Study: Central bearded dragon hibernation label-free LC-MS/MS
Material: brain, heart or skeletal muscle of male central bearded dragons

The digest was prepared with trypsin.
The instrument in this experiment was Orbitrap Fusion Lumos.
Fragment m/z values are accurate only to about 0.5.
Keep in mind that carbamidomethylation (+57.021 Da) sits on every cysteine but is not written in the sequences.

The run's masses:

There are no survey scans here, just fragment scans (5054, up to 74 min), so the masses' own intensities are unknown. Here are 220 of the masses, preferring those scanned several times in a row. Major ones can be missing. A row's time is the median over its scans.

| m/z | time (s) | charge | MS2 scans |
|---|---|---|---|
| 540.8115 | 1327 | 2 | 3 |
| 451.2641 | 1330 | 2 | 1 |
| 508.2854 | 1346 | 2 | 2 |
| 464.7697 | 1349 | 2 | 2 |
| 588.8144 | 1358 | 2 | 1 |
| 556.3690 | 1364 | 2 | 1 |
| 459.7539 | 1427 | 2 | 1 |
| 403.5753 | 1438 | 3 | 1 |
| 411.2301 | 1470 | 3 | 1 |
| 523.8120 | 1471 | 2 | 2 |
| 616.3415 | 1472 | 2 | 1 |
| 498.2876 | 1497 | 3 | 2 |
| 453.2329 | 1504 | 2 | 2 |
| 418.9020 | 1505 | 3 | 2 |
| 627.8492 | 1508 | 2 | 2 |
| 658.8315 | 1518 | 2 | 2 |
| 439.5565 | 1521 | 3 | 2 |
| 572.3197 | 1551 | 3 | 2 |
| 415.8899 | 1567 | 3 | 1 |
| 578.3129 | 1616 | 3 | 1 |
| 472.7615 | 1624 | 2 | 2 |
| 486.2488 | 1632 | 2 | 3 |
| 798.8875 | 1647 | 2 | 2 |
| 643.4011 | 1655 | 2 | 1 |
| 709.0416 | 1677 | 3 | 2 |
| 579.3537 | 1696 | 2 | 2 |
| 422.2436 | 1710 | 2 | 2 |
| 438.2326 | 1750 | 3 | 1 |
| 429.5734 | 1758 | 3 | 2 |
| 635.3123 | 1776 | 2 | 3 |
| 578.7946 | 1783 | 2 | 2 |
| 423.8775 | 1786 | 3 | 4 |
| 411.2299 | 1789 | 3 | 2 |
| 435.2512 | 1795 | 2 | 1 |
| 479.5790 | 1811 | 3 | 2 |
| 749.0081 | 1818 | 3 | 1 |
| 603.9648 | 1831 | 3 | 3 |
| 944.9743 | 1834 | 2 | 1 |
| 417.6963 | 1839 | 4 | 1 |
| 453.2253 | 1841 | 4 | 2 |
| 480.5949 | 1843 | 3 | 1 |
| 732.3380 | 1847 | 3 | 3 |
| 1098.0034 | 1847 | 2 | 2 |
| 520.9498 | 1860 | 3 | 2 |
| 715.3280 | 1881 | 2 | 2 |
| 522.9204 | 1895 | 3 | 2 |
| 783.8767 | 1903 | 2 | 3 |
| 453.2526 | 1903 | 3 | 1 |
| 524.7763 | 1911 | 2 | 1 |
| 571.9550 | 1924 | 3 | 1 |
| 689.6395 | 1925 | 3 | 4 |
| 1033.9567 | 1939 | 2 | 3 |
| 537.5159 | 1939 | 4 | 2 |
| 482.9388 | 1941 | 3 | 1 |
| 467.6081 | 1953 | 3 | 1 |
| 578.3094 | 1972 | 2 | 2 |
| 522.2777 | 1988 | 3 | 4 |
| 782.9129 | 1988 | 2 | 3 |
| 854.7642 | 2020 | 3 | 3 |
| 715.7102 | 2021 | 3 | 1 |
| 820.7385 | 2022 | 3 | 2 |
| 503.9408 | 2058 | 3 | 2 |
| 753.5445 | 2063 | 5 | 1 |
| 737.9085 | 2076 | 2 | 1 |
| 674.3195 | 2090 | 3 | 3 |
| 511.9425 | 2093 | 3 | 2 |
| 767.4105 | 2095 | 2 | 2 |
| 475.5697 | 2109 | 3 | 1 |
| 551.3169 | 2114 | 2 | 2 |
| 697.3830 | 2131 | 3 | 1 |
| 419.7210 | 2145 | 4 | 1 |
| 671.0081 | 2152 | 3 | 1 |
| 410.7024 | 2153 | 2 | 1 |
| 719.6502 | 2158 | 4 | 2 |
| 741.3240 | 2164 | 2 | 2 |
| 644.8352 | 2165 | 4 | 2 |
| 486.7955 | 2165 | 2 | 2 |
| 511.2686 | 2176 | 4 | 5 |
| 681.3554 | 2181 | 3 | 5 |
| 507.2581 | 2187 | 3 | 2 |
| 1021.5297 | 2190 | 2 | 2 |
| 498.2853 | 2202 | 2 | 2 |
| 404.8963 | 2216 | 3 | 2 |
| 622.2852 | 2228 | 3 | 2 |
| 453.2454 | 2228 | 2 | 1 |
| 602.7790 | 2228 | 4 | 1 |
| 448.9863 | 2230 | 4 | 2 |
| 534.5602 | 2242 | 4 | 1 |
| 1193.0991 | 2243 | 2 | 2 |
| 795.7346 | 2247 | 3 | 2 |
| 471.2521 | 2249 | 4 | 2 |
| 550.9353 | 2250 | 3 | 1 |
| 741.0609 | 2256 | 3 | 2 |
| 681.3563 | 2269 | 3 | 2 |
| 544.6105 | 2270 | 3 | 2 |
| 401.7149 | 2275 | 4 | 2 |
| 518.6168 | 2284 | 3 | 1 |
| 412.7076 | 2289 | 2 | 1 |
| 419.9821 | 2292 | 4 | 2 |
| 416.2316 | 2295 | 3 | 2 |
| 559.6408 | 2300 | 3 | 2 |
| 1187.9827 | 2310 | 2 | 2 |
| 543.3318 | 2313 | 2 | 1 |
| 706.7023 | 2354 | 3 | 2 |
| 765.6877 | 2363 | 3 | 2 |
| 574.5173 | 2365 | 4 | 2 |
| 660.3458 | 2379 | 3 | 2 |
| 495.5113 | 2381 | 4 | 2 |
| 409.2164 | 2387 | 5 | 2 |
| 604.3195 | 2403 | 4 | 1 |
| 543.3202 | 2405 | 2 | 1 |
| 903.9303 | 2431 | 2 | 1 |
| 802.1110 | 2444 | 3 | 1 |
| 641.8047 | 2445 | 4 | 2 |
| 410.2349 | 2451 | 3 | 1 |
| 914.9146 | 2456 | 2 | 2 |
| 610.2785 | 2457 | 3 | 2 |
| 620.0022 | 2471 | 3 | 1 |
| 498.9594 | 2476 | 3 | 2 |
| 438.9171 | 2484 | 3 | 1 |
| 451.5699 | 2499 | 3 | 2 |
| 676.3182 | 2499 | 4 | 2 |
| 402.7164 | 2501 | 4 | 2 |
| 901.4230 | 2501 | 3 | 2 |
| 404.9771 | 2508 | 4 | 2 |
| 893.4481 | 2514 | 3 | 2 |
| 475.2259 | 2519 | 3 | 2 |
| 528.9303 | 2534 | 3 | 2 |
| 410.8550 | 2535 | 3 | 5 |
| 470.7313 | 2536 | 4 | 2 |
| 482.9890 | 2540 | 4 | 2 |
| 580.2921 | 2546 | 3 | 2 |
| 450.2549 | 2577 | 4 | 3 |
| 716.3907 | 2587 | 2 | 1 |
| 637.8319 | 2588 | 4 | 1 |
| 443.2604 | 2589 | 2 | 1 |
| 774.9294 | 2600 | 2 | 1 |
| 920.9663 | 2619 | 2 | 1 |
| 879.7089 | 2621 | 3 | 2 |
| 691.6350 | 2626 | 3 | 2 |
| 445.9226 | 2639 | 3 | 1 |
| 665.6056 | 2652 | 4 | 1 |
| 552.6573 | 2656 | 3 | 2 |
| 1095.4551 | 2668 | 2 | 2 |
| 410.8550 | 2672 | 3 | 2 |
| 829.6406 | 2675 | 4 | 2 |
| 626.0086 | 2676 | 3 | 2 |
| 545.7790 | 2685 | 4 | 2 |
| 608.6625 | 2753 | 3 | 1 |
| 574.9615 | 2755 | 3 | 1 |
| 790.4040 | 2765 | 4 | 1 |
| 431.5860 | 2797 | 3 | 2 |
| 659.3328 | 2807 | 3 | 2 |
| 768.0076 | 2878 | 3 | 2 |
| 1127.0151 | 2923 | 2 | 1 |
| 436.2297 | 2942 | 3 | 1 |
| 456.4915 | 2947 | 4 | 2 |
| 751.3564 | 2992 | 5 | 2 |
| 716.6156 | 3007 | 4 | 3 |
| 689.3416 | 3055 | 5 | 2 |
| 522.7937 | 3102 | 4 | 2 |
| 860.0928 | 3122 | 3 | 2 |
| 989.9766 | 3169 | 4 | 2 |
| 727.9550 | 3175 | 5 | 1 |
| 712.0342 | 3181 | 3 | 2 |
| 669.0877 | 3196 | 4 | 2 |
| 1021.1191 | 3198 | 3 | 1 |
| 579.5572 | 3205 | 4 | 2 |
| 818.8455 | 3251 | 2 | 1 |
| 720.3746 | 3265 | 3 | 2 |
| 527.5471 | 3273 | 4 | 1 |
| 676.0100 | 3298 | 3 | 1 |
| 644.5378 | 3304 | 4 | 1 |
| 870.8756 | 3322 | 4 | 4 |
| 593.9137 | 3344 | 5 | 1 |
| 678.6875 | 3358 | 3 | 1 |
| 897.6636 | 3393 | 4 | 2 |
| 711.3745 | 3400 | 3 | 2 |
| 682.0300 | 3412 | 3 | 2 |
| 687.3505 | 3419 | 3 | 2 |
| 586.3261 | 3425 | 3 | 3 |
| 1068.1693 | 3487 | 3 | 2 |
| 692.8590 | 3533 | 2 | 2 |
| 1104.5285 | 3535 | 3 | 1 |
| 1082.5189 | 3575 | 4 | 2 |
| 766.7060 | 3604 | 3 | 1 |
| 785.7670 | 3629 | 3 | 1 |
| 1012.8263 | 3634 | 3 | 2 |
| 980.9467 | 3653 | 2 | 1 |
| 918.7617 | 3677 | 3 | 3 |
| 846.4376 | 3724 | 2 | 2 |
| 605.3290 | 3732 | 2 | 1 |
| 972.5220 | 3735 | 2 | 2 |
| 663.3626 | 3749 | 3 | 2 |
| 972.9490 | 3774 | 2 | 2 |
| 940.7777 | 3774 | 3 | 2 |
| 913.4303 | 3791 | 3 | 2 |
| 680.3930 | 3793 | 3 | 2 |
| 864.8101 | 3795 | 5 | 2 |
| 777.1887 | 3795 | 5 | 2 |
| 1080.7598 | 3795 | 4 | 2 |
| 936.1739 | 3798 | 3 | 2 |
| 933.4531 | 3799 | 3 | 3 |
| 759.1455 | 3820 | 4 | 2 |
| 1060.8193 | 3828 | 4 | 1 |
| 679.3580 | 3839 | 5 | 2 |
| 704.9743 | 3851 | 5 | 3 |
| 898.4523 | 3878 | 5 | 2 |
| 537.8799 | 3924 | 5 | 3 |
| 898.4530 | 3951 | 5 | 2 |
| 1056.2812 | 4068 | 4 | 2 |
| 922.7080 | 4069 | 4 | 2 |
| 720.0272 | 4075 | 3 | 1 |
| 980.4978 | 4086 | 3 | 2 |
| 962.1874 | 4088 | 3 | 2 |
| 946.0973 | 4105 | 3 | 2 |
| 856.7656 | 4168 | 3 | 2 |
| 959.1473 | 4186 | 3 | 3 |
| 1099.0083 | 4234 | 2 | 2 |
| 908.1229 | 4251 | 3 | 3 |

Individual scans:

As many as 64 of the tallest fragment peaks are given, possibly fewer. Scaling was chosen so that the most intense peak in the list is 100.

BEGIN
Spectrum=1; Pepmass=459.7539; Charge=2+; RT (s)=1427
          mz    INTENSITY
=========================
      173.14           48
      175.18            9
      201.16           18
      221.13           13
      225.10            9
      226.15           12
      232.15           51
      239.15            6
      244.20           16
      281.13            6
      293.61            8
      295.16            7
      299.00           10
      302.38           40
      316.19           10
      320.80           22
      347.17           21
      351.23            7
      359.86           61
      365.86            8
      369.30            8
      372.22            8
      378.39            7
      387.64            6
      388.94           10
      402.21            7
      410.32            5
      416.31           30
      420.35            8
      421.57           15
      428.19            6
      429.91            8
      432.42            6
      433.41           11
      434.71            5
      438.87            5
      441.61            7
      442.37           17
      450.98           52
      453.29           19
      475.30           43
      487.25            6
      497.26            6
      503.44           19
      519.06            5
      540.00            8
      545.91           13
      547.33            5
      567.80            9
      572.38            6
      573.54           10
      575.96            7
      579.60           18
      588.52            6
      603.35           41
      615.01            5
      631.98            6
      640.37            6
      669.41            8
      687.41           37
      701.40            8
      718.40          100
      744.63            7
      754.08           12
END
Candidate: SLDKKDGR 99%
Source protein: Oxidation resistance protein 1 (OXR1, A0ABM5GCJ1)
Fragment annotation: y6 (718.40), y6^2 (359.86), prec-H2O^2 (450.98), y2 (232.15), a2 (173.14), y4 (475.30), y5 (603.35), y5^2 (302.38), b6 (687.41), y7^2 or a4 (416.31), y3 (347.17), b2 (201.16), b3 (316.19), y1 (175.18), b6-H2O (669.41), y6-NH3 (701.40), b5 (572.38)

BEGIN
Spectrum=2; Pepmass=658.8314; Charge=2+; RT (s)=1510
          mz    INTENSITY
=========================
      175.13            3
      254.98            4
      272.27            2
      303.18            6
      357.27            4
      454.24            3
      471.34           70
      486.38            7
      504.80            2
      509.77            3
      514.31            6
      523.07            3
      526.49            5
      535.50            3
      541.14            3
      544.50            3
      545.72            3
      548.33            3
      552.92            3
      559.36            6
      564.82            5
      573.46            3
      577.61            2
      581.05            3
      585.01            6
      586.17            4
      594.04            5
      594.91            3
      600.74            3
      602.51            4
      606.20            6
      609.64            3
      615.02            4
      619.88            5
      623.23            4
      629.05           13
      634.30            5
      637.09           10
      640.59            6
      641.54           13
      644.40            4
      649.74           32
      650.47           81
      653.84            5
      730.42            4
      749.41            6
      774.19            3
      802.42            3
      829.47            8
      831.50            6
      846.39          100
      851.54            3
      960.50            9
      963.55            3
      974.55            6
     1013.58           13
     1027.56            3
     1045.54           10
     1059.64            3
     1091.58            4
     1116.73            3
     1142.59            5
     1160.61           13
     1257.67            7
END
Candidate: RAEETSGDKAPR 99%
Source protein: Protein PRRC2A (PRRC2A, A0ABM5FIB8)
Fragment annotation: b8 (846.39), y4 (471.34), prec-H2O^2 (649.74), y11 (1160.61), b10 (1045.54), y9 (960.50), b8-NH3 (829.47), b4 (486.38), a5 (559.36), y8 (831.50), b9 (974.55), b3 (357.27), y7 (730.42), b10-H2O (1027.56), y1 (175.13), y4-NH3 (454.24), y2 (272.27)

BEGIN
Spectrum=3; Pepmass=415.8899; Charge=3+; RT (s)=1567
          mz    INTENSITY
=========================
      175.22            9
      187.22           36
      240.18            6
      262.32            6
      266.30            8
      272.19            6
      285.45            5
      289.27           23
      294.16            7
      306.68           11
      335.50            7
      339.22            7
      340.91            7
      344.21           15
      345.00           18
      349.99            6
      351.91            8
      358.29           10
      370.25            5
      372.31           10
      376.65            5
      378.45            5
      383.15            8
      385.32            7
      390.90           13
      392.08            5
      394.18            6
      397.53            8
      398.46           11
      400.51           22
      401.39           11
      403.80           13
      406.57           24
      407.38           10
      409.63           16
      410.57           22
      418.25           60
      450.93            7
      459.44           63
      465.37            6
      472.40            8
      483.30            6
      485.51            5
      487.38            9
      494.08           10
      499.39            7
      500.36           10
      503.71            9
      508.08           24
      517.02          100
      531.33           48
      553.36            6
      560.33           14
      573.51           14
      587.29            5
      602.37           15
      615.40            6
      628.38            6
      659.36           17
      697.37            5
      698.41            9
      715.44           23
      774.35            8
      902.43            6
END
Candidate: SKKQDGAIENR 99%
Source protein: Calcium-transporting ATPase (ATP2B1, A0A6J0S9S0)
Fragment annotation: y3 (418.25), y4 (531.33), b7 (715.44), y2 (289.27), y6 (659.36), y5 (602.37), b3 (344.21), b7^2 (358.29), b7-NH3 (698.41), y1 (175.22), y7 (774.35), y4^2 (266.30), b4 (472.40), b5^2 (294.16), y8 (902.43), y2-NH3 (272.19), b5 (587.29), b7-H2O (697.37)

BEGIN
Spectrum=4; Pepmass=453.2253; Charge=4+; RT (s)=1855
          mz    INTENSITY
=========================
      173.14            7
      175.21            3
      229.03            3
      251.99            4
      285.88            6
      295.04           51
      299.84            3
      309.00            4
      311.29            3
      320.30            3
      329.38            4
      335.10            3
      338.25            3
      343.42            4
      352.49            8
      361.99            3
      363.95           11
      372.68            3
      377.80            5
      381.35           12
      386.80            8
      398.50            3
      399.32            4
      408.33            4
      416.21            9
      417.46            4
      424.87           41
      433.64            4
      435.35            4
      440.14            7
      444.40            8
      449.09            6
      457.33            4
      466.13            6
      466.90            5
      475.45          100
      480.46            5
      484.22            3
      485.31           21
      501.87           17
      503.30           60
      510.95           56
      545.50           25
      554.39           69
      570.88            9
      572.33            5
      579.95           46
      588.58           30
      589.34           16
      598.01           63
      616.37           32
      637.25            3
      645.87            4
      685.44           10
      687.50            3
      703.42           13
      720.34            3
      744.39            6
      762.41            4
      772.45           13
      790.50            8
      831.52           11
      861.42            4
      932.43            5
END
Candidate: SRTASLSSATSGDGNRSR 99%
Source protein: Protein NDRG2 (NDRG2, A0A6J0UQN3)
Fragment annotation: y9^2 (475.45), y11^2 (554.39), y12^2 (598.01), b5 (503.30), y10^2 (510.95), y8^2 (424.87), b6 (616.37), b5-H2O (485.31), y10-H2O^2 (501.87), y5 (589.34), b7 (703.42), b8-H2O (772.45), y7^2 (381.35), b7-H2O (685.44), b4 (416.21), b8 (790.50), b3^2 (173.14), y7-NH3 (744.39), y9-NH3 (932.43), y5-NH3 (572.33), b9 (861.42), y1 (175.21)

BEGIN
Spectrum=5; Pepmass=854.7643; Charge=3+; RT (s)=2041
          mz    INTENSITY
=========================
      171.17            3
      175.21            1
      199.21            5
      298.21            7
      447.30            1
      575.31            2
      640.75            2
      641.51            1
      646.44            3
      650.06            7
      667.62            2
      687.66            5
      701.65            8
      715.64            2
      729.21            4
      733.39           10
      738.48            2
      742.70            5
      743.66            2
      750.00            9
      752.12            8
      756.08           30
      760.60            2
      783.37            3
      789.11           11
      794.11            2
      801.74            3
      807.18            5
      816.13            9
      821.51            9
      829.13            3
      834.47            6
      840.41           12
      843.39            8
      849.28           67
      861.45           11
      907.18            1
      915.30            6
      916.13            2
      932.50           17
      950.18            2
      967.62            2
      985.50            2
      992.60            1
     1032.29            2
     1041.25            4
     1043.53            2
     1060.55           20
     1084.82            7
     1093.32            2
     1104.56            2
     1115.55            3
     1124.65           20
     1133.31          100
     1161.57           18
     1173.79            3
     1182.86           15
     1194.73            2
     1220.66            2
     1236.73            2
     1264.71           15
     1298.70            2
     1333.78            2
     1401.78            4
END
Candidate: TPVPSPVRSASGQHTQAQSAQSGQR 99%
Source protein: Synapsin-1 (SYN1, A0A6J0TY68)
Fragment annotation: y22^2 (1133.31), y22^3 (756.08), y10 (1060.55), y11 (1161.57), y9 (932.50), y23^2 (1182.86), b13 (1264.71), y23^3 (789.11), y8 (861.45), y7 (733.39), b16^2 (816.13), y16^2 (821.51), b15^2 (752.12), b14^2 (701.65), y8-H2O (843.39), y21^2 (1084.82), y12^2 (650.06), b3 (298.21), b8 (834.47), b16-H2O^2 (807.18), b2 (199.21), y20^2 (1041.25), b14 (1401.78), y6 (646.44), y23-H2O^2 (1173.79), a2 (171.17), y12 (1298.70), y12-H2O^2 (640.75), y5 (575.31), y4 (447.30), b10 (992.60)

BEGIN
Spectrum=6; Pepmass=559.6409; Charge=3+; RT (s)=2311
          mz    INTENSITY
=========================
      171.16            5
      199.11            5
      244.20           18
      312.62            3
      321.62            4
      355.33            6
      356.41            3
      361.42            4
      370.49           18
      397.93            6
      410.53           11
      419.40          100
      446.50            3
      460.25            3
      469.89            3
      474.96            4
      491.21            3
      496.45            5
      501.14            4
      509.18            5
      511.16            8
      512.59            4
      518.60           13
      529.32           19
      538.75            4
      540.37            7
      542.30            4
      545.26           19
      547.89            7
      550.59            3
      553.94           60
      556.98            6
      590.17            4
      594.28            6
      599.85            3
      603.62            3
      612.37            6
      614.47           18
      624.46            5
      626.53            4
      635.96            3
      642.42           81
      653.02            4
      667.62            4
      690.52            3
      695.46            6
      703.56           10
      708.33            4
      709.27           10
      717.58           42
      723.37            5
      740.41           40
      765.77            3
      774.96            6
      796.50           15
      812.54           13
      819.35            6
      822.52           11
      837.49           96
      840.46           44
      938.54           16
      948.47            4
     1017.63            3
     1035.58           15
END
Candidate: SRTPSLPTPPNREPK 99%
Source protein: Microtubule-associated protein (LOC110082048, A0ABM5GRP7)
Fragment annotation: y7^2 (419.40), y7 (837.49), b6 (642.42), prec-H2O^3 (553.94), b8 (840.46), y13^2 or b13^2 (717.58), y6 (740.41), y4 or b5 (529.32), a6 (614.47), y2 or b2 (244.20), b7^2 (370.49), y8 (938.54), y9 (1035.58), y9^2 (518.60), a8 (812.54), y7-H2O^2 (410.53), b8-H2O (822.52), y6-NH3 (723.37), b6-H2O (624.46), b12^2 (653.02)

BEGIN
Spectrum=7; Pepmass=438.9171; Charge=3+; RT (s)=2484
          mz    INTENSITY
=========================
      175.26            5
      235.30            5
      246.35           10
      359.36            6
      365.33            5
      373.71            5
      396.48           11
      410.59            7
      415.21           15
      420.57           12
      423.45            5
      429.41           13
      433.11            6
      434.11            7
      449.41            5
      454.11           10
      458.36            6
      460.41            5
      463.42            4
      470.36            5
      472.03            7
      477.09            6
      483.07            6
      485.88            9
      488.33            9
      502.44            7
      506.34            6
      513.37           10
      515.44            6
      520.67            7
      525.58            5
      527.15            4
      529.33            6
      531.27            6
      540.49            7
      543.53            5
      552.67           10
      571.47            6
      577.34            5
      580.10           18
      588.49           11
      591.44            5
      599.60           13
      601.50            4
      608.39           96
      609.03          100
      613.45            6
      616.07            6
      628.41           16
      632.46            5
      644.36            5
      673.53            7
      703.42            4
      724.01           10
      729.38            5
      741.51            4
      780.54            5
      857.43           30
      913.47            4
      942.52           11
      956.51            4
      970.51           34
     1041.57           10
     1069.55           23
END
Candidate: VGGRLEDTQLVK 99%
Source protein: T-complex protein 1 subunit epsilon (CCT5, A0A6J0V848)
Fragment annotation: y11^2 (608.39), b10 (1069.55), y10^2 (580.10), y11-H2O^2 (599.60), y5 (588.49), y2 (246.35), y3 (359.36), y6 (703.42), b9 (956.51)

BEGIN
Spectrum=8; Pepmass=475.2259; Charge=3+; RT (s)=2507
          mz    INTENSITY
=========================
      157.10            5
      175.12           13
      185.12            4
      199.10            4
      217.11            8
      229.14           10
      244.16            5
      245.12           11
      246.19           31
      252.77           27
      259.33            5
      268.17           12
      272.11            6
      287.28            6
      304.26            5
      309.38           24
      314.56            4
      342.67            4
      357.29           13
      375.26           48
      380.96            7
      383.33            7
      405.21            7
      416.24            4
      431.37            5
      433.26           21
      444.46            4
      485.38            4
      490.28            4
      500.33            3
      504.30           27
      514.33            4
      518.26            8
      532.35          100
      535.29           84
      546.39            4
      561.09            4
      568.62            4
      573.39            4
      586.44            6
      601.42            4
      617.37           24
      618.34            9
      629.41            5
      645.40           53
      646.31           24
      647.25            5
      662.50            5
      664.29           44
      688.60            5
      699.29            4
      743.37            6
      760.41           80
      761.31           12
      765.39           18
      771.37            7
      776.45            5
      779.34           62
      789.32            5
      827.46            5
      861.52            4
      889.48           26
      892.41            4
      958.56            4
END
Candidate: FREVLDECEAR 99%
Source protein: Cytochrome b-c1 complex subunit 6 (UQCRH, A0ABM5G7Q4)
Fragment annotation: b4 (532.35), y4 (535.29), b6 (760.41), y6 (779.34), b5 (645.40), y3 (375.26), y5 (664.29), y2 (246.19), a4 (504.30), b7 (889.48), b5 iso1 (646.31), b3 (433.26), y3-H2O (357.29), y1 (175.12), b6 iso1 (761.31), y4^2 (268.17), y2-NH3 (229.14), b3^2 (217.11), y4-NH3 (518.26), a3 (405.21), b6-NH3 (743.37), y1-H2O (157.10), b2 (304.26), b3-NH3 (416.24), y7 (892.41), b4-H2O (514.33)

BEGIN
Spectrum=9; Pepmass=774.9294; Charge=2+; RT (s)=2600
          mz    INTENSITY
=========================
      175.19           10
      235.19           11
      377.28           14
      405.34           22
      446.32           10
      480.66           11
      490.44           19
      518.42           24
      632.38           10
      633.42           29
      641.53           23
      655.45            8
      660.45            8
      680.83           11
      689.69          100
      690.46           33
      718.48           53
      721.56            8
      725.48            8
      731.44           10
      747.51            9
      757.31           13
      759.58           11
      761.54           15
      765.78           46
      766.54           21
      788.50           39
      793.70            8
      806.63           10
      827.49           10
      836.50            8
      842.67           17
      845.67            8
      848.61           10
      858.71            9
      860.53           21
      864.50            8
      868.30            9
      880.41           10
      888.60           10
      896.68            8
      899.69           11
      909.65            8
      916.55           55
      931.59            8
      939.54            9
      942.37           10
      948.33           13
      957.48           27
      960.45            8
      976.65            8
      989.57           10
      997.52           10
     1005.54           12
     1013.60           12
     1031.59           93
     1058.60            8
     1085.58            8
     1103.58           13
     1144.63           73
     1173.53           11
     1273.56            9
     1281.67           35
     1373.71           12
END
Candidate: LGPHLDKVGGEALSR 99%
Source protein: Hemoglobin subunit alpha-D-like (LOC110089112, A0A6J0V5V6) (or a close relative)
Fragment annotation: y7 or y13^2 (689.69), y10 (1031.59), y11 (1144.63), y9 (916.55), y14^2 (718.48), prec-H2O^2 (765.78), y8 (788.50), y12 (1281.67), b6 (633.42), b10-NH3 (957.48), b5 (518.42), y12^2 (641.53), b4 (405.34), b8 (860.53), a5 (490.44), b8-H2O (842.67), b7 (761.54), a4 (377.28), b11 (1103.58), y10-H2O (1013.60), b9-H2O or y9-NH3 (899.69), y1 (175.19), y6 (632.38), y4 (446.32), b11-H2O (1085.58)

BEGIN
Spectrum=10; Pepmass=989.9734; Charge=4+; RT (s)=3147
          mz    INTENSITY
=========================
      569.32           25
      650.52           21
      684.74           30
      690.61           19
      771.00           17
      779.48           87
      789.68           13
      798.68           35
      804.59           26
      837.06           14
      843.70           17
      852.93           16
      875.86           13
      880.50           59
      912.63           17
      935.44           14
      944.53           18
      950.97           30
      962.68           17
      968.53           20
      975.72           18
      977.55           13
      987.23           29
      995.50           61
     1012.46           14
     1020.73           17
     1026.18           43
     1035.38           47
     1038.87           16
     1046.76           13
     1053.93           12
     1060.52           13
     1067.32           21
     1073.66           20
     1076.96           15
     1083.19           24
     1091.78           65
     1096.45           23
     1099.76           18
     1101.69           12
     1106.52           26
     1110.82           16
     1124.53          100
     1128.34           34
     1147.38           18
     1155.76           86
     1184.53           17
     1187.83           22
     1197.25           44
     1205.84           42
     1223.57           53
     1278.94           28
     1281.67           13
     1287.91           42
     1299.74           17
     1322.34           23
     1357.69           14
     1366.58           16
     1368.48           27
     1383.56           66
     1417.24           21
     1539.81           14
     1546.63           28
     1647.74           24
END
Candidate: TVHTQKSASCKAPSINQETIQTYCVEDTPICFSR 90%
Source protein: Adenomatous polyposis coli protein (APC, A0A6J0SLG9)
Fragment annotation: y9 (1124.53), y6 (779.48), b21^2 (1155.76), y11 (1383.56), b20^2 (1091.78), y8 (995.50), y7 (880.50), y10 (1223.57), b19^2 (1035.38), b22-H2O^2 (1197.25), b23^2 (1287.91), b22^2 (1205.84), y12 (1546.63), y9-H2O (1106.52), y4 (569.32), y13 (1647.74), b12^2 (650.52), b25^2 (1417.24), b18-H2O^2 (975.72), b21^3 (771.00), b12 (1299.74), y11-NH3 (1366.58)

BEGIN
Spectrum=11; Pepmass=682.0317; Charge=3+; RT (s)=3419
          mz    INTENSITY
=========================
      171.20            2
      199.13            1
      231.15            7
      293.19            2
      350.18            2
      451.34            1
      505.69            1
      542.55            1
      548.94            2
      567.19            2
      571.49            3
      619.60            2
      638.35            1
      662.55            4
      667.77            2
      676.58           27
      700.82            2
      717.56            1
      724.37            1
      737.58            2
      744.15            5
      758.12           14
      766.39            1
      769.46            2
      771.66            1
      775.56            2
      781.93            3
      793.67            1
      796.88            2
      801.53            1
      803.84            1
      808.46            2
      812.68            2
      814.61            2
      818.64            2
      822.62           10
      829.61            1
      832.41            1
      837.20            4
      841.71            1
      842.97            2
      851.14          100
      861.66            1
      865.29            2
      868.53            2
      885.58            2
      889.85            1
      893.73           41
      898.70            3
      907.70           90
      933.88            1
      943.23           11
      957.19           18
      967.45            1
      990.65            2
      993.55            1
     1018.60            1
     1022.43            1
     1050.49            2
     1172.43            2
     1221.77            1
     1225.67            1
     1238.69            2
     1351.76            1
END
Candidate: LRRESPESEGPIYEGLVI 99%
Source protein: Vacuolar protein sorting-associated protein 35 (VPS35, A0ABM5EV28)
Fragment annotation: b15^2 (851.14), b16^2 (907.70), b12^2 (676.58), b17^2 or y17-H2O^2 (957.19), b13^2 (758.12), b14^2 (822.62), y2 (231.15), b10^2 (571.49), b16-H2O^2 (898.70), b14^3 (548.94), b7 (868.53), y8-H2O (885.58)

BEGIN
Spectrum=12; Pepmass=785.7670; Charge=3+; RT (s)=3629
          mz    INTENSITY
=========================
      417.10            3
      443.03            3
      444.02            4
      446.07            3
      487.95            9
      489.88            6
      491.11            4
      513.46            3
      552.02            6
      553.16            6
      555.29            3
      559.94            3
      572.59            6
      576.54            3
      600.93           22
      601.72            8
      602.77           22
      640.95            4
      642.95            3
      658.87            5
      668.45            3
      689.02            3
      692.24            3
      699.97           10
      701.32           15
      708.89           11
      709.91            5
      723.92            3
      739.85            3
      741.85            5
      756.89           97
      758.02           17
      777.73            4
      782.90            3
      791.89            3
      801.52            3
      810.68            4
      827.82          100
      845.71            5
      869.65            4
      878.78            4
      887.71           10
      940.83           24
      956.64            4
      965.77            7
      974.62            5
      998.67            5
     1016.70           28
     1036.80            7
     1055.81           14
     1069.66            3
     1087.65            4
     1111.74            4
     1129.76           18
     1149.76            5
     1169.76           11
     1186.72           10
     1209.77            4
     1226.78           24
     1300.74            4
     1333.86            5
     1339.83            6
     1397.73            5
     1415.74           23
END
Candidate: TKVIESTQELGNDLAGVIALQR 90%
Source protein: Spectrin beta chain (SPTBN1, A0ABM5FDW6)
Fragment annotation: y8 (827.82), y7 (756.89), b9 (1016.70), y9 (940.83), y12 (1226.78), b13 (1415.74), b10 (1129.76), y7 iso1 (758.02), y10 (1055.81), y11 (1169.76), b8 (887.71), b11 (1186.72), y13 (1339.83), b9-H2O (998.67), b17^2 (878.78), y8-NH3 (810.68), b10-H2O (1111.74), b12 (1300.74)

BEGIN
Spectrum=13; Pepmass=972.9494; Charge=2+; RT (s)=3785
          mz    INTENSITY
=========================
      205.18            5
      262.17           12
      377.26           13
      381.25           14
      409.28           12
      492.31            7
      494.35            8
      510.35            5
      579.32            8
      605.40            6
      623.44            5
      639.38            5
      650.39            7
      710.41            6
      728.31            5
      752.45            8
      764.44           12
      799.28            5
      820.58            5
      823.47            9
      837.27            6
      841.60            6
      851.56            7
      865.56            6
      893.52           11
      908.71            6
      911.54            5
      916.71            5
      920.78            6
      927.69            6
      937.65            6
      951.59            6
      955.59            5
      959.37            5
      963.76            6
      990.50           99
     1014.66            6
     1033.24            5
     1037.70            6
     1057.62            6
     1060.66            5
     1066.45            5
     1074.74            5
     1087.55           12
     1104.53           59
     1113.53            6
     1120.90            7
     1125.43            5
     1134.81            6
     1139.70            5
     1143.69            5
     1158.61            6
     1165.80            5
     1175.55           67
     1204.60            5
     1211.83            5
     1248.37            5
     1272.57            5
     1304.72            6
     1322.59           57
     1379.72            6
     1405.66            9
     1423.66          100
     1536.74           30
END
Candidate: GFGFITFANPENASDAMR 99%
Source protein: RNA-binding protein 3 (LOC110081131, A0A6J0TXJ0)
Fragment annotation: y13 (1423.66), y9 (990.50), y11 (1175.55), y10 (1104.53), y12 (1322.59), y14 (1536.74), a4 (381.25), y3 (377.26), b3 (262.17), b4 (409.28), y7 (764.44), y10-NH3 (1087.55), y8 (893.52), y13-H2O (1405.66), b8-H2O (823.47), a5 (494.35), y5 (579.32), b7-H2O (752.45), y6 (650.39), y4 (492.31), y11-NH3 (1158.61), y12-H2O (1304.72), b9-H2O (937.65), b6-H2O (605.40), b8 (841.60), b6 (623.44), b9 (955.59), b2 (205.18)

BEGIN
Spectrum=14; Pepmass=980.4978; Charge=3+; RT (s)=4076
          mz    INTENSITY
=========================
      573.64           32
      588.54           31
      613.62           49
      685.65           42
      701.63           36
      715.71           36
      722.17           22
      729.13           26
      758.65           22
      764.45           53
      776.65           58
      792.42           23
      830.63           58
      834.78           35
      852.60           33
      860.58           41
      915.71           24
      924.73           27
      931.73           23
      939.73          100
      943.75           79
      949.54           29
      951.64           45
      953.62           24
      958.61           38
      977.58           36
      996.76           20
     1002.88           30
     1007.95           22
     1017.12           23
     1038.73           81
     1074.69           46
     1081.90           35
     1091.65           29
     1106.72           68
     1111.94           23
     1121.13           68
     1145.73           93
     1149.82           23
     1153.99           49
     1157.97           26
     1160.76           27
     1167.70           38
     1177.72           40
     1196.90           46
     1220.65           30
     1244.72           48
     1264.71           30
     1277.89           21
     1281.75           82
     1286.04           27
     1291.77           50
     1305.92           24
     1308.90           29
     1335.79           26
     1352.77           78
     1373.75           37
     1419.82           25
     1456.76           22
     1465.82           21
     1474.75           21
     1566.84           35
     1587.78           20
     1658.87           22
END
Candidate: RELQGTPYEAVETLANEVYYPELVR 99%
Source protein: ProSAAS (PCSK1N, A0A6J0VAV9)
Fragment annotation: y7 (939.73), b10 (1145.73), y10 (1281.75), y8 (1038.73), y11 (1352.77), y6 (776.65), y5 (613.62), b11 (1244.72), b9 (1074.69), b17^2 (951.64), b6 (685.65), y9 (1167.70), b12 (1373.75), y13 (1566.84), b10^2 (573.64), y10-NH3 (1264.71), y16-H2O^2 (924.73), y11-NH3 (1335.79), b13-H2O^2 (729.13), y9-H2O (1149.82), y6-H2O (758.65), b13-H2O (1456.76), b15 (1658.87), b13 (1474.75), y12 (1465.82), b14 (1587.78)

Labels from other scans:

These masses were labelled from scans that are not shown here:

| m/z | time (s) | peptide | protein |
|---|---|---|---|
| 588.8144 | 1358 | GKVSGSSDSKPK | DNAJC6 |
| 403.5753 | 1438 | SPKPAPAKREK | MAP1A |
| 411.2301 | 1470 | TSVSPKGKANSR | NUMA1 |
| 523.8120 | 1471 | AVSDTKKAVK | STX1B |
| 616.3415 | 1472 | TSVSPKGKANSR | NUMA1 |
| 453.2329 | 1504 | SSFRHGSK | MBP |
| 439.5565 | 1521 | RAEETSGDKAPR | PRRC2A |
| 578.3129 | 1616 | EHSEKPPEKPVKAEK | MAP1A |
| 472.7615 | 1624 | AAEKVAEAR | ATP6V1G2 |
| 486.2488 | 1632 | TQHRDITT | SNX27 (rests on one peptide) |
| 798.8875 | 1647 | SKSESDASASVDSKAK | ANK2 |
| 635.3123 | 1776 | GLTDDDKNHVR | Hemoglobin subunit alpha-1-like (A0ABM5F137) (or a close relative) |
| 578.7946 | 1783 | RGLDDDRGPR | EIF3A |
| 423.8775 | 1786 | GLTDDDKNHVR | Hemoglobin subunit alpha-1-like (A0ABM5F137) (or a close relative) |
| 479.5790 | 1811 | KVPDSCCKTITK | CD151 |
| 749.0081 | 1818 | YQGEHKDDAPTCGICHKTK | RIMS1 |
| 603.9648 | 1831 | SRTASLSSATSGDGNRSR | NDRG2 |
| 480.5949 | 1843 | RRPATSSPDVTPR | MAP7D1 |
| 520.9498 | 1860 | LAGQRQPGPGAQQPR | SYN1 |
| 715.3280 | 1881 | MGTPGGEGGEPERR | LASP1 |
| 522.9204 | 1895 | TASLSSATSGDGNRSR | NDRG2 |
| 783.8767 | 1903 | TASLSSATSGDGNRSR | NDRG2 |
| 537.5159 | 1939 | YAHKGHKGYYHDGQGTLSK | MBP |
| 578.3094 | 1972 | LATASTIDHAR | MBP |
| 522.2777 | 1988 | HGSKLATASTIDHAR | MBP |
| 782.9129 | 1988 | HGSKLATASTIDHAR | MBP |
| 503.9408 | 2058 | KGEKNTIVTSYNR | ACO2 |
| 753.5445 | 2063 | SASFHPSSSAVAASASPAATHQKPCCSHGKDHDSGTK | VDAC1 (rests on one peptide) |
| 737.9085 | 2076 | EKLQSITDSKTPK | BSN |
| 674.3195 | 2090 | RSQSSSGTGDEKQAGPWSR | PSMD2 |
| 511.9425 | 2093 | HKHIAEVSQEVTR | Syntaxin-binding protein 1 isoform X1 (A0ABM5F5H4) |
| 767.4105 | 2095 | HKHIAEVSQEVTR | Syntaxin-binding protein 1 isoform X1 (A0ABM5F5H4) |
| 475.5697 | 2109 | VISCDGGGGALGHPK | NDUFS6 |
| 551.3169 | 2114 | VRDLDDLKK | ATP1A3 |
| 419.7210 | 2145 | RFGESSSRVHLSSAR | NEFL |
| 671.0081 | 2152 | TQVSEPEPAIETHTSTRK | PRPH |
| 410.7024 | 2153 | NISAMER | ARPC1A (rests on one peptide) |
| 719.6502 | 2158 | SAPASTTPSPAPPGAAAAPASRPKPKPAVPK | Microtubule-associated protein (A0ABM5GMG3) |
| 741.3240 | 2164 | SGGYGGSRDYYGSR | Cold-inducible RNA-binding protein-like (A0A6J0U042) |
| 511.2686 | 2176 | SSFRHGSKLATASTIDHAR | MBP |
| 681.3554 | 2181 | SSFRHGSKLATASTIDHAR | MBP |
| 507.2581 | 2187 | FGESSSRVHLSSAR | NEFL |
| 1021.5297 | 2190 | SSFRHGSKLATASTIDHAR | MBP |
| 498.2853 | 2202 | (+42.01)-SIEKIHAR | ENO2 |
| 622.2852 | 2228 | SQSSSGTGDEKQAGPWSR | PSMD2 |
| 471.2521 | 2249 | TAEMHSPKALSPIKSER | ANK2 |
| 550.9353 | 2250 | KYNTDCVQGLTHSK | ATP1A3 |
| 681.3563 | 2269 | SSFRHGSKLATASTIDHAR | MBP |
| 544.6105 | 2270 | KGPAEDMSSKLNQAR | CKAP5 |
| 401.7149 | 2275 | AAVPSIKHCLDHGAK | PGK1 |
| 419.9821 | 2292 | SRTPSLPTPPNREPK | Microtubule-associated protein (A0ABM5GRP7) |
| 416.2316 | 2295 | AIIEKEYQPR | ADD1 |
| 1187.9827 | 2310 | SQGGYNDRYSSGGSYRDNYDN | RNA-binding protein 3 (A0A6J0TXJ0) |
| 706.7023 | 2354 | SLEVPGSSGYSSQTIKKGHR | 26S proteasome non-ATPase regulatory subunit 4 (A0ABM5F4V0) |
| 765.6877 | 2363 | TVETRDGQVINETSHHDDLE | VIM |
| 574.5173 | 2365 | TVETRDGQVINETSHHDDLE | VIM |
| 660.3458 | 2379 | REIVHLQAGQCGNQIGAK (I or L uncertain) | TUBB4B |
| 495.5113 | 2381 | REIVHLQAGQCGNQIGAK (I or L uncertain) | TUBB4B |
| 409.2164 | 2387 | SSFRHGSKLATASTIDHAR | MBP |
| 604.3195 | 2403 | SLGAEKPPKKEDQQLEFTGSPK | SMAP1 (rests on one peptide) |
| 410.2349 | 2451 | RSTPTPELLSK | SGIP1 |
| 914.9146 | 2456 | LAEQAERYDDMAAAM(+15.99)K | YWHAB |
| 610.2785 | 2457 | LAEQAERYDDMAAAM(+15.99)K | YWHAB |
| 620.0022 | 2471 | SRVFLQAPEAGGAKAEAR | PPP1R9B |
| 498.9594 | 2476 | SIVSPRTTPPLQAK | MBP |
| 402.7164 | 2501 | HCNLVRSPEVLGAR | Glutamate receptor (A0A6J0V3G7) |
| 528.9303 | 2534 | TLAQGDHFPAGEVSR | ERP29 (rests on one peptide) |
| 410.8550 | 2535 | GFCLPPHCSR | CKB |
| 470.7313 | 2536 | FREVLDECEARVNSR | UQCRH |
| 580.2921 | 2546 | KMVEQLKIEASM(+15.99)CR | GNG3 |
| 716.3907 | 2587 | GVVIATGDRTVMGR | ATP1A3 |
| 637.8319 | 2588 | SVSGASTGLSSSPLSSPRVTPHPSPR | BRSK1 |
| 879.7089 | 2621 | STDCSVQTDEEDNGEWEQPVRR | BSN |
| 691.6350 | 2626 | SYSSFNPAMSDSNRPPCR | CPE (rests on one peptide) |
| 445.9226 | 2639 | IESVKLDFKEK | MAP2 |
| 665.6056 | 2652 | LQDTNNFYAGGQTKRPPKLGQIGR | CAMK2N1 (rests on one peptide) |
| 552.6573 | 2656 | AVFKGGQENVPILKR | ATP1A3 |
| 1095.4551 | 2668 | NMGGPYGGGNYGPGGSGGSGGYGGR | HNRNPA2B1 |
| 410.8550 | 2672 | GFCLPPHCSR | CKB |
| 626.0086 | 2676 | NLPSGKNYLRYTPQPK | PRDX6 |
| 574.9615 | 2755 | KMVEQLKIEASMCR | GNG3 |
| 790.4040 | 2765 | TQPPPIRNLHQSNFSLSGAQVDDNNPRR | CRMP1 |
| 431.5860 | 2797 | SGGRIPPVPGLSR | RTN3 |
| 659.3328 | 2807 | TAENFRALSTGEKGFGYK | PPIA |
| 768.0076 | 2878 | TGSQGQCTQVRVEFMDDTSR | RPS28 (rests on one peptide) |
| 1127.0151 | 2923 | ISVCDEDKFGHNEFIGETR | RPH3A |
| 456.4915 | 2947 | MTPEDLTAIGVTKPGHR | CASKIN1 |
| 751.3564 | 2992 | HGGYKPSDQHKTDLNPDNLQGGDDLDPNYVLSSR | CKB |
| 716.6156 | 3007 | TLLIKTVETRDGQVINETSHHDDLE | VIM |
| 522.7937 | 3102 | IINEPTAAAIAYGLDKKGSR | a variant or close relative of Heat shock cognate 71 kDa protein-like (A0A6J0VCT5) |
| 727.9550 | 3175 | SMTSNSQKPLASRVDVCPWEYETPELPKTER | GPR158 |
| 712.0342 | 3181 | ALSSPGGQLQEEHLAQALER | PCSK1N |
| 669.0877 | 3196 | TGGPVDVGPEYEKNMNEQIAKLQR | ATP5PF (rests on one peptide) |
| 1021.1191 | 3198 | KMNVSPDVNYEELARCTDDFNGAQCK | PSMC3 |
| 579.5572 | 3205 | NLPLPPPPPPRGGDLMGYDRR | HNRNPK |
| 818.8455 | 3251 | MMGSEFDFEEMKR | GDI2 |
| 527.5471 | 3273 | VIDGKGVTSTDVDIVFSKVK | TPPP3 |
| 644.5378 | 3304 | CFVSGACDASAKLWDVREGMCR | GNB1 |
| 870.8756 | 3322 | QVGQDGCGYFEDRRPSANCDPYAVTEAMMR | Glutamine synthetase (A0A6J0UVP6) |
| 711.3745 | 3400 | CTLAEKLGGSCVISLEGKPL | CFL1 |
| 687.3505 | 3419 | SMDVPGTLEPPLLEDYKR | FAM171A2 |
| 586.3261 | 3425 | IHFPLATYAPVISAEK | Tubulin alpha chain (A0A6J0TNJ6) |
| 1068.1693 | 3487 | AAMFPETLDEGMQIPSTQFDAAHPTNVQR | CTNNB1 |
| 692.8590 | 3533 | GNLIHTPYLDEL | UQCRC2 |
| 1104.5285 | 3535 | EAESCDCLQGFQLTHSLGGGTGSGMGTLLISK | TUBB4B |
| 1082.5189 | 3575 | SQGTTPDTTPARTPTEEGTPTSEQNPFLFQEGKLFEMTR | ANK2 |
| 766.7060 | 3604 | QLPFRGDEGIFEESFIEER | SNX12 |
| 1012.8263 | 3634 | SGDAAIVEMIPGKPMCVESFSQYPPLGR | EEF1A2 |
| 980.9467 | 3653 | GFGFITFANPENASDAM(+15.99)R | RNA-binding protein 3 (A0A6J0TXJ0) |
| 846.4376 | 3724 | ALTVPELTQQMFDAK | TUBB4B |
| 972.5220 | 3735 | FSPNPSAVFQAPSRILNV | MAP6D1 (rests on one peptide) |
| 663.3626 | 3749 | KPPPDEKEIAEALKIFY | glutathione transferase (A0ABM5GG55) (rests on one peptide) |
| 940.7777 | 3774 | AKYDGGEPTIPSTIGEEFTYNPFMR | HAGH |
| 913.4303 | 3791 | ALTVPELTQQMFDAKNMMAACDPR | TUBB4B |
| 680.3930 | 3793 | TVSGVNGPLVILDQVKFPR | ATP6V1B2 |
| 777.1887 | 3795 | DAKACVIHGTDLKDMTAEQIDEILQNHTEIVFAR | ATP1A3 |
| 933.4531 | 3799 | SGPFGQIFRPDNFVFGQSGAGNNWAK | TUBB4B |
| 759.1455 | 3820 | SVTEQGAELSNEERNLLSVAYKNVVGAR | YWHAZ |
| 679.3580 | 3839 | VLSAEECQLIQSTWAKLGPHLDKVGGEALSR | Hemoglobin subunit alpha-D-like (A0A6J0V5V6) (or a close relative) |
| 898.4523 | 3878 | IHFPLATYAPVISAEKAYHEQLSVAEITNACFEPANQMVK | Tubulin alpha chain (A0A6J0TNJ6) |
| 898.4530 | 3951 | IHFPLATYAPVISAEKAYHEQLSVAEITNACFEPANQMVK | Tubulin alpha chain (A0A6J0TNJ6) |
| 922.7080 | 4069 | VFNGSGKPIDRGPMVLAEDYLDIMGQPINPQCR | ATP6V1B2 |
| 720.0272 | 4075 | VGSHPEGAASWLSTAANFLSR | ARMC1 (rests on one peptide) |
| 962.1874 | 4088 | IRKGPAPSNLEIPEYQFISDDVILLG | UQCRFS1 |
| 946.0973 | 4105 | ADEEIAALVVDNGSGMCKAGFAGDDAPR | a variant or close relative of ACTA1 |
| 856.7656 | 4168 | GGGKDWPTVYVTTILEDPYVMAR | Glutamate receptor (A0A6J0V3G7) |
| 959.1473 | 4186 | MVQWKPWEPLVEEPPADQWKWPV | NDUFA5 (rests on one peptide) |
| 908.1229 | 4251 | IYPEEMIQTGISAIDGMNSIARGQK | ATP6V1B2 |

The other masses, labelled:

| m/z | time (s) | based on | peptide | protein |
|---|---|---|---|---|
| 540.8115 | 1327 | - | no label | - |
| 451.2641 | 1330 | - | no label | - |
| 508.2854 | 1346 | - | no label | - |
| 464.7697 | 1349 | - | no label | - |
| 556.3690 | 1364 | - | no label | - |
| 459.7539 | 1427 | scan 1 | SLDKKDGR | OXR1 |
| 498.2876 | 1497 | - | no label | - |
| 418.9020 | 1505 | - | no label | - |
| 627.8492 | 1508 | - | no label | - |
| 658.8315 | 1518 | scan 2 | RAEETSGDKAPR | PRRC2A |
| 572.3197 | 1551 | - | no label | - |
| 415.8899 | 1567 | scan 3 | SKKQDGAIENR | ATP2B1 |
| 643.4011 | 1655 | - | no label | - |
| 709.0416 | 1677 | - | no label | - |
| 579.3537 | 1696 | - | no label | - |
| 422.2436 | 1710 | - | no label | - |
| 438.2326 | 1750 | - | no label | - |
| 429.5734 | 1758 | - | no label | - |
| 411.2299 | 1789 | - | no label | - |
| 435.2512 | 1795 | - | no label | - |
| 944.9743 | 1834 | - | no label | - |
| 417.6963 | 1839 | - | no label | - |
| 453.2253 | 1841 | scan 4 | SRTASLSSATSGDGNRSR | NDRG2 |
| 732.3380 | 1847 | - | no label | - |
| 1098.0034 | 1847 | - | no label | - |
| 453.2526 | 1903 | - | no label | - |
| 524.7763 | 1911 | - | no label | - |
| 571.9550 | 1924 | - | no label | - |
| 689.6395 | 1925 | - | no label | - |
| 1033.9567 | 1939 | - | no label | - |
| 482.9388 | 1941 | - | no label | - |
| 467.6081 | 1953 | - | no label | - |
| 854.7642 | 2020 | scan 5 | TPVPSPVRSASGQHTQAQSAQSGQR | SYN1 |
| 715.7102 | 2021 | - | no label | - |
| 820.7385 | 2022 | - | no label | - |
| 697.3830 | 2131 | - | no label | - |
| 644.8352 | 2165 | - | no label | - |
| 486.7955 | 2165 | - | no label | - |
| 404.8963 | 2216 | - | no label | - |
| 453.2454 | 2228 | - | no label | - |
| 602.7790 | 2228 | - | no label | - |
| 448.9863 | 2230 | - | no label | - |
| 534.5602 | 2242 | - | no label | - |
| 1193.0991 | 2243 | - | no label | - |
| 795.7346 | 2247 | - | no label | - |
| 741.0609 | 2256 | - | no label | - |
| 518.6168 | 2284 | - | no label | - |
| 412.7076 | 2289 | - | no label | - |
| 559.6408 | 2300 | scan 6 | SRTPSLPTPPNREPK | Microtubule-associated protein (A0ABM5GRP7) |
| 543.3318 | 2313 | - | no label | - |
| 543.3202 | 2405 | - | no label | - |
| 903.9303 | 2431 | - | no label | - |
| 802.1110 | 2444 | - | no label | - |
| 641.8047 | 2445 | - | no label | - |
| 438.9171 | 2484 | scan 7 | VGGRLEDTQLVK | CCT5 |
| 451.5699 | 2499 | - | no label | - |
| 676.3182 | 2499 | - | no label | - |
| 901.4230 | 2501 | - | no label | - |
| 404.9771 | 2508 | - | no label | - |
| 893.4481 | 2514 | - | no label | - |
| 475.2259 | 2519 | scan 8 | FREVLDECEAR | UQCRH |
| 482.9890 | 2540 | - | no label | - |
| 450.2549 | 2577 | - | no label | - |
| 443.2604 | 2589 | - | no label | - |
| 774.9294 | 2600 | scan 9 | LGPHLDKVGGEALSR | Hemoglobin subunit alpha-D-like (A0A6J0V5V6) (or a close relative) |
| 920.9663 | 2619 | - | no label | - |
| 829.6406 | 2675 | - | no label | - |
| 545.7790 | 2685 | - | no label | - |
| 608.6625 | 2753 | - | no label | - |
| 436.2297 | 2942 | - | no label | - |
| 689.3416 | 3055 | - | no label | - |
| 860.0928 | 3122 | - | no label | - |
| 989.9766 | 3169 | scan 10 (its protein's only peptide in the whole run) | TVHTQKSASCKAPSINQETIQTYCVEDTPICFSR | APC (rests on one peptide) |
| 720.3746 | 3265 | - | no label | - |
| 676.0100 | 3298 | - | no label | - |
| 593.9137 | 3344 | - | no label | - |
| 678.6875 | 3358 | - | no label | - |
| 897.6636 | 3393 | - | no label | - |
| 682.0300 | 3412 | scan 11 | LRRESPESEGPIYEGLVI | VPS35 |
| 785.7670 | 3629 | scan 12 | TKVIESTQELGNDLAGVIALQR | SPTBN1 |
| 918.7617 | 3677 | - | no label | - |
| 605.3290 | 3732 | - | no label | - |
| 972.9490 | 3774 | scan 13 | GFGFITFANPENASDAMR | RNA-binding protein 3 (A0A6J0TXJ0) |
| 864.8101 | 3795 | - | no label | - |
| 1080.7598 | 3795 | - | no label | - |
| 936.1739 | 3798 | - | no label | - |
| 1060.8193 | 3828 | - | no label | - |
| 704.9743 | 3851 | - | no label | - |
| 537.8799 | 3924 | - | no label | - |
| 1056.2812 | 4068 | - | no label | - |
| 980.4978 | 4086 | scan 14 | RELQGTPYEAVETLANEVYYPELVR | PCSK1N |
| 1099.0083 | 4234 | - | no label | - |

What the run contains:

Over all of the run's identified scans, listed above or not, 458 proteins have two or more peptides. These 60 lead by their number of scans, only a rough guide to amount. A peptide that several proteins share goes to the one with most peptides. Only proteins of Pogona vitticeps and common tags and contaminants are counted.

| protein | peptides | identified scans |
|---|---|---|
| Myelin basic protein (MBP, A0ABM5GB16) | 25 | 86 |
| Microtubule-associated protein (MAP2, A0A6J0SJ26) | 44 | 65 |
| Tubulin beta chain (TUBB4B, A0A6J0V2P6) | 38 | 63 |
| Sodium/potassium-transporting ATPase subunit alpha (ATP1A3, A0ABM5ETC5) | 36 | 50 |
| Protein bassoon isoform X1 (BSN, A0ABM5FKL8) | 38 | 46 |
| Actin, alpha skeletal muscle (ACTA1, A0A6J0T852) | 18 | 41 |
| Microtubule-associated protein (LOC110082048, A0ABM5GRP7) | 23 | 36 |
| Ankyrin-2 isoform X3 (ANK2, A0ABM5GJK0) | 25 | 35 |
| Dihydropyrimidinase-related protein 2 (DPYSL2, A0A6J0VE68) | 26 | 33 |
| creatine kinase (CKB, A0A6J0V223) | 16 | 28 |
| Synapsin-1 (SYN1, A0A6J0TY68) | 12 | 22 |
| Microtubule-associated protein 1A isoform X1 (MAP1A, A0ABM5EWX5) | 19 | 21 |
| Tubulin alpha chain (LOC110078208, A0A6J0TNJ6) | 12 | 20 |
| Microtubule-associated protein (LOC110082539, A0ABM5GMG3) | 14 | 19 |
| Vimentin (VIM, A0A6J0UNM8) | 9 | 19 |
| Peptidyl-prolyl cis-trans isomerase (PPIA, A0A6J0UGD9) | 11 | 18 |
| 14-3-3 protein zeta/delta (YWHAZ, A0A6J0T1X0) | 9 | 18 |
| Sodium/potassium-transporting ATPase subunit alpha (LOC110081459, A0ABM5F4D5) | 13 | 17 |
| Band 4.1-like protein 1 isoform X2 (EPB41L1, A0ABM5G5Z9) | 12 | 16 |
| Neurofilament medium polypeptide (NEFM, A0A6J0SBA8) | 11 | 16 |
| Glutamine synthetase (LOC110087437, A0A6J0UVP6) | 10 | 16 |
| Multifunctional fusion protein (SNAP25, A0A6J0UT97) | 12 | 15 |
| Heterogeneous nuclear ribonucleoproteins A2/B1 isoform X3 (HNRNPA2B1, A0A6J0SJE1) | 10 | 15 |
| Alpha-synuclein (SNCA, A0A6J0U1H5) | 9 | 15 |
| Microtubule-associated protein 1B (MAP1B, A0A6J0TBL4) | 12 | 14 |
| Spectrin beta chain (SPTBN1, A0ABM5FDW6) | 12 | 14 |
| Alpha-enolase (ENO2, A0A6J0UNW7) | 11 | 14 |
| Signal-induced proliferation-associated 1-like protein 1 (SIPA1L1, A0A6J0TD81) | 10 | 14 |
| Glutamate receptor (LOC110088229, A0A6J0V3G7) | 9 | 14 |
| Dihydropyrimidinase-related protein 1 isoform X1 (CRMP1, A0ABM5GHC8) | 11 | 13 |
| ATP synthase subunit alpha (ATP5F1A, A0ABM5FUJ3) | 11 | 13 |
| Alpha-adducin (ADD1, A0A6J0V1Q7) | 9 | 13 |
| Syntaxin-binding protein 1 isoform X1 (LOC110089878, A0ABM5F5H4) | 8 | 13 |
| Protein NDRG2 (NDRG2, A0A6J0UQN3) | 6 | 13 |
| Cytochrome b-c1 complex subunit 6 (UQCRH, A0ABM5G7Q4) | 5 | 13 |
| Prolow-density lipoprotein receptor-related protein 1 isoform X1 (LRP1, A0A6J0SDP0) | 10 | 12 |
| Eukaryotic translation initiation factor 4B (EIF4B, A0A6J0SHE3) | 10 | 12 |
| Cold-inducible RNA-binding protein-like (LOC110081132, A0A6J0U042) | 8 | 12 |
| Glial fibrillary acidic protein (GFAP, A0A6J0U1G0) | 7 | 12 |
| Isocitrate dehydrogenase [NAD] subunit, mitochondrial (IDH3A, A0A6J0T351) | 7 | 12 |
| RNA-binding protein 3 (LOC110081131, A0A6J0TXJ0) | 7 | 12 |
| 14-3-3 protein theta (YWHAQ, A0ABM5GIT4) | 4 | 12 |
| Protein piccolo isoform X3 (PCLO, A0ABM5GGW9) | 10 | 11 |
| Regulating synaptic membrane exocytosis protein 1 isoform X1 (RIMS1, A0ABM5GDQ8) | 10 | 11 |
| V-type proton ATPase subunit a (ATP6V0A1, A0A6J0SXZ6) | 9 | 11 |
| Eukaryotic translation initiation factor 3 subunit A (EIF3A, A0ABM5G1Q7) | 8 | 11 |
| Band 4.1-like protein 3 isoform X1 (EPB41L3, A0A6J0TT08) | 8 | 11 |
| ATP synthase subunit beta (ATP5F1B, A0A6J0SV67) | 8 | 11 |
| Histone H2B (LOC110071744, A0A6J0SFD4) | 8 | 11 |
| SRC kinase signaling inhibitor 1 isoform X1 (SRCIN1, A0A6J0SXU0) | 7 | 11 |
| Neurofilament light polypeptide (NEFL, A0ABM5EP57) | 7 | 11 |
| CCHC-type zinc finger nucleic acid binding protein (CNBP, A0A6J0UBS2) | 7 | 11 |
| Vacuolar proton pump subunit B (ATP6V1B2, A0A6J0V6W8) | 6 | 11 |
| Hemoglobin subunit alpha-D-like (LOC110089112, A0A6J0V5V6) | 6 | 11 |
| 14-3-3 protein beta/alpha (YWHAB, A0A6J0TBJ5) | 5 | 11 |
| Hemoglobin subunit alpha-1-like (LOC110089136, A0ABM5F137) | 2 | 11 |
| Caskin-1 isoform X1 (CASKIN1, A0ABM5EZ74) | 8 | 10 |
| SH3-containing GRB2-like protein 3-interacting protein 1 (SGIP1, A0ABM5G895) | 7 | 10 |
| Dihydropyrimidinase-related protein 5 isoform X1 (DPYSL5, A0ABM5F8S4) | 7 | 10 |
| Protein NDRG3 isoform X1 (NDRG3, A0A6J0ST60) | 7 | 10 |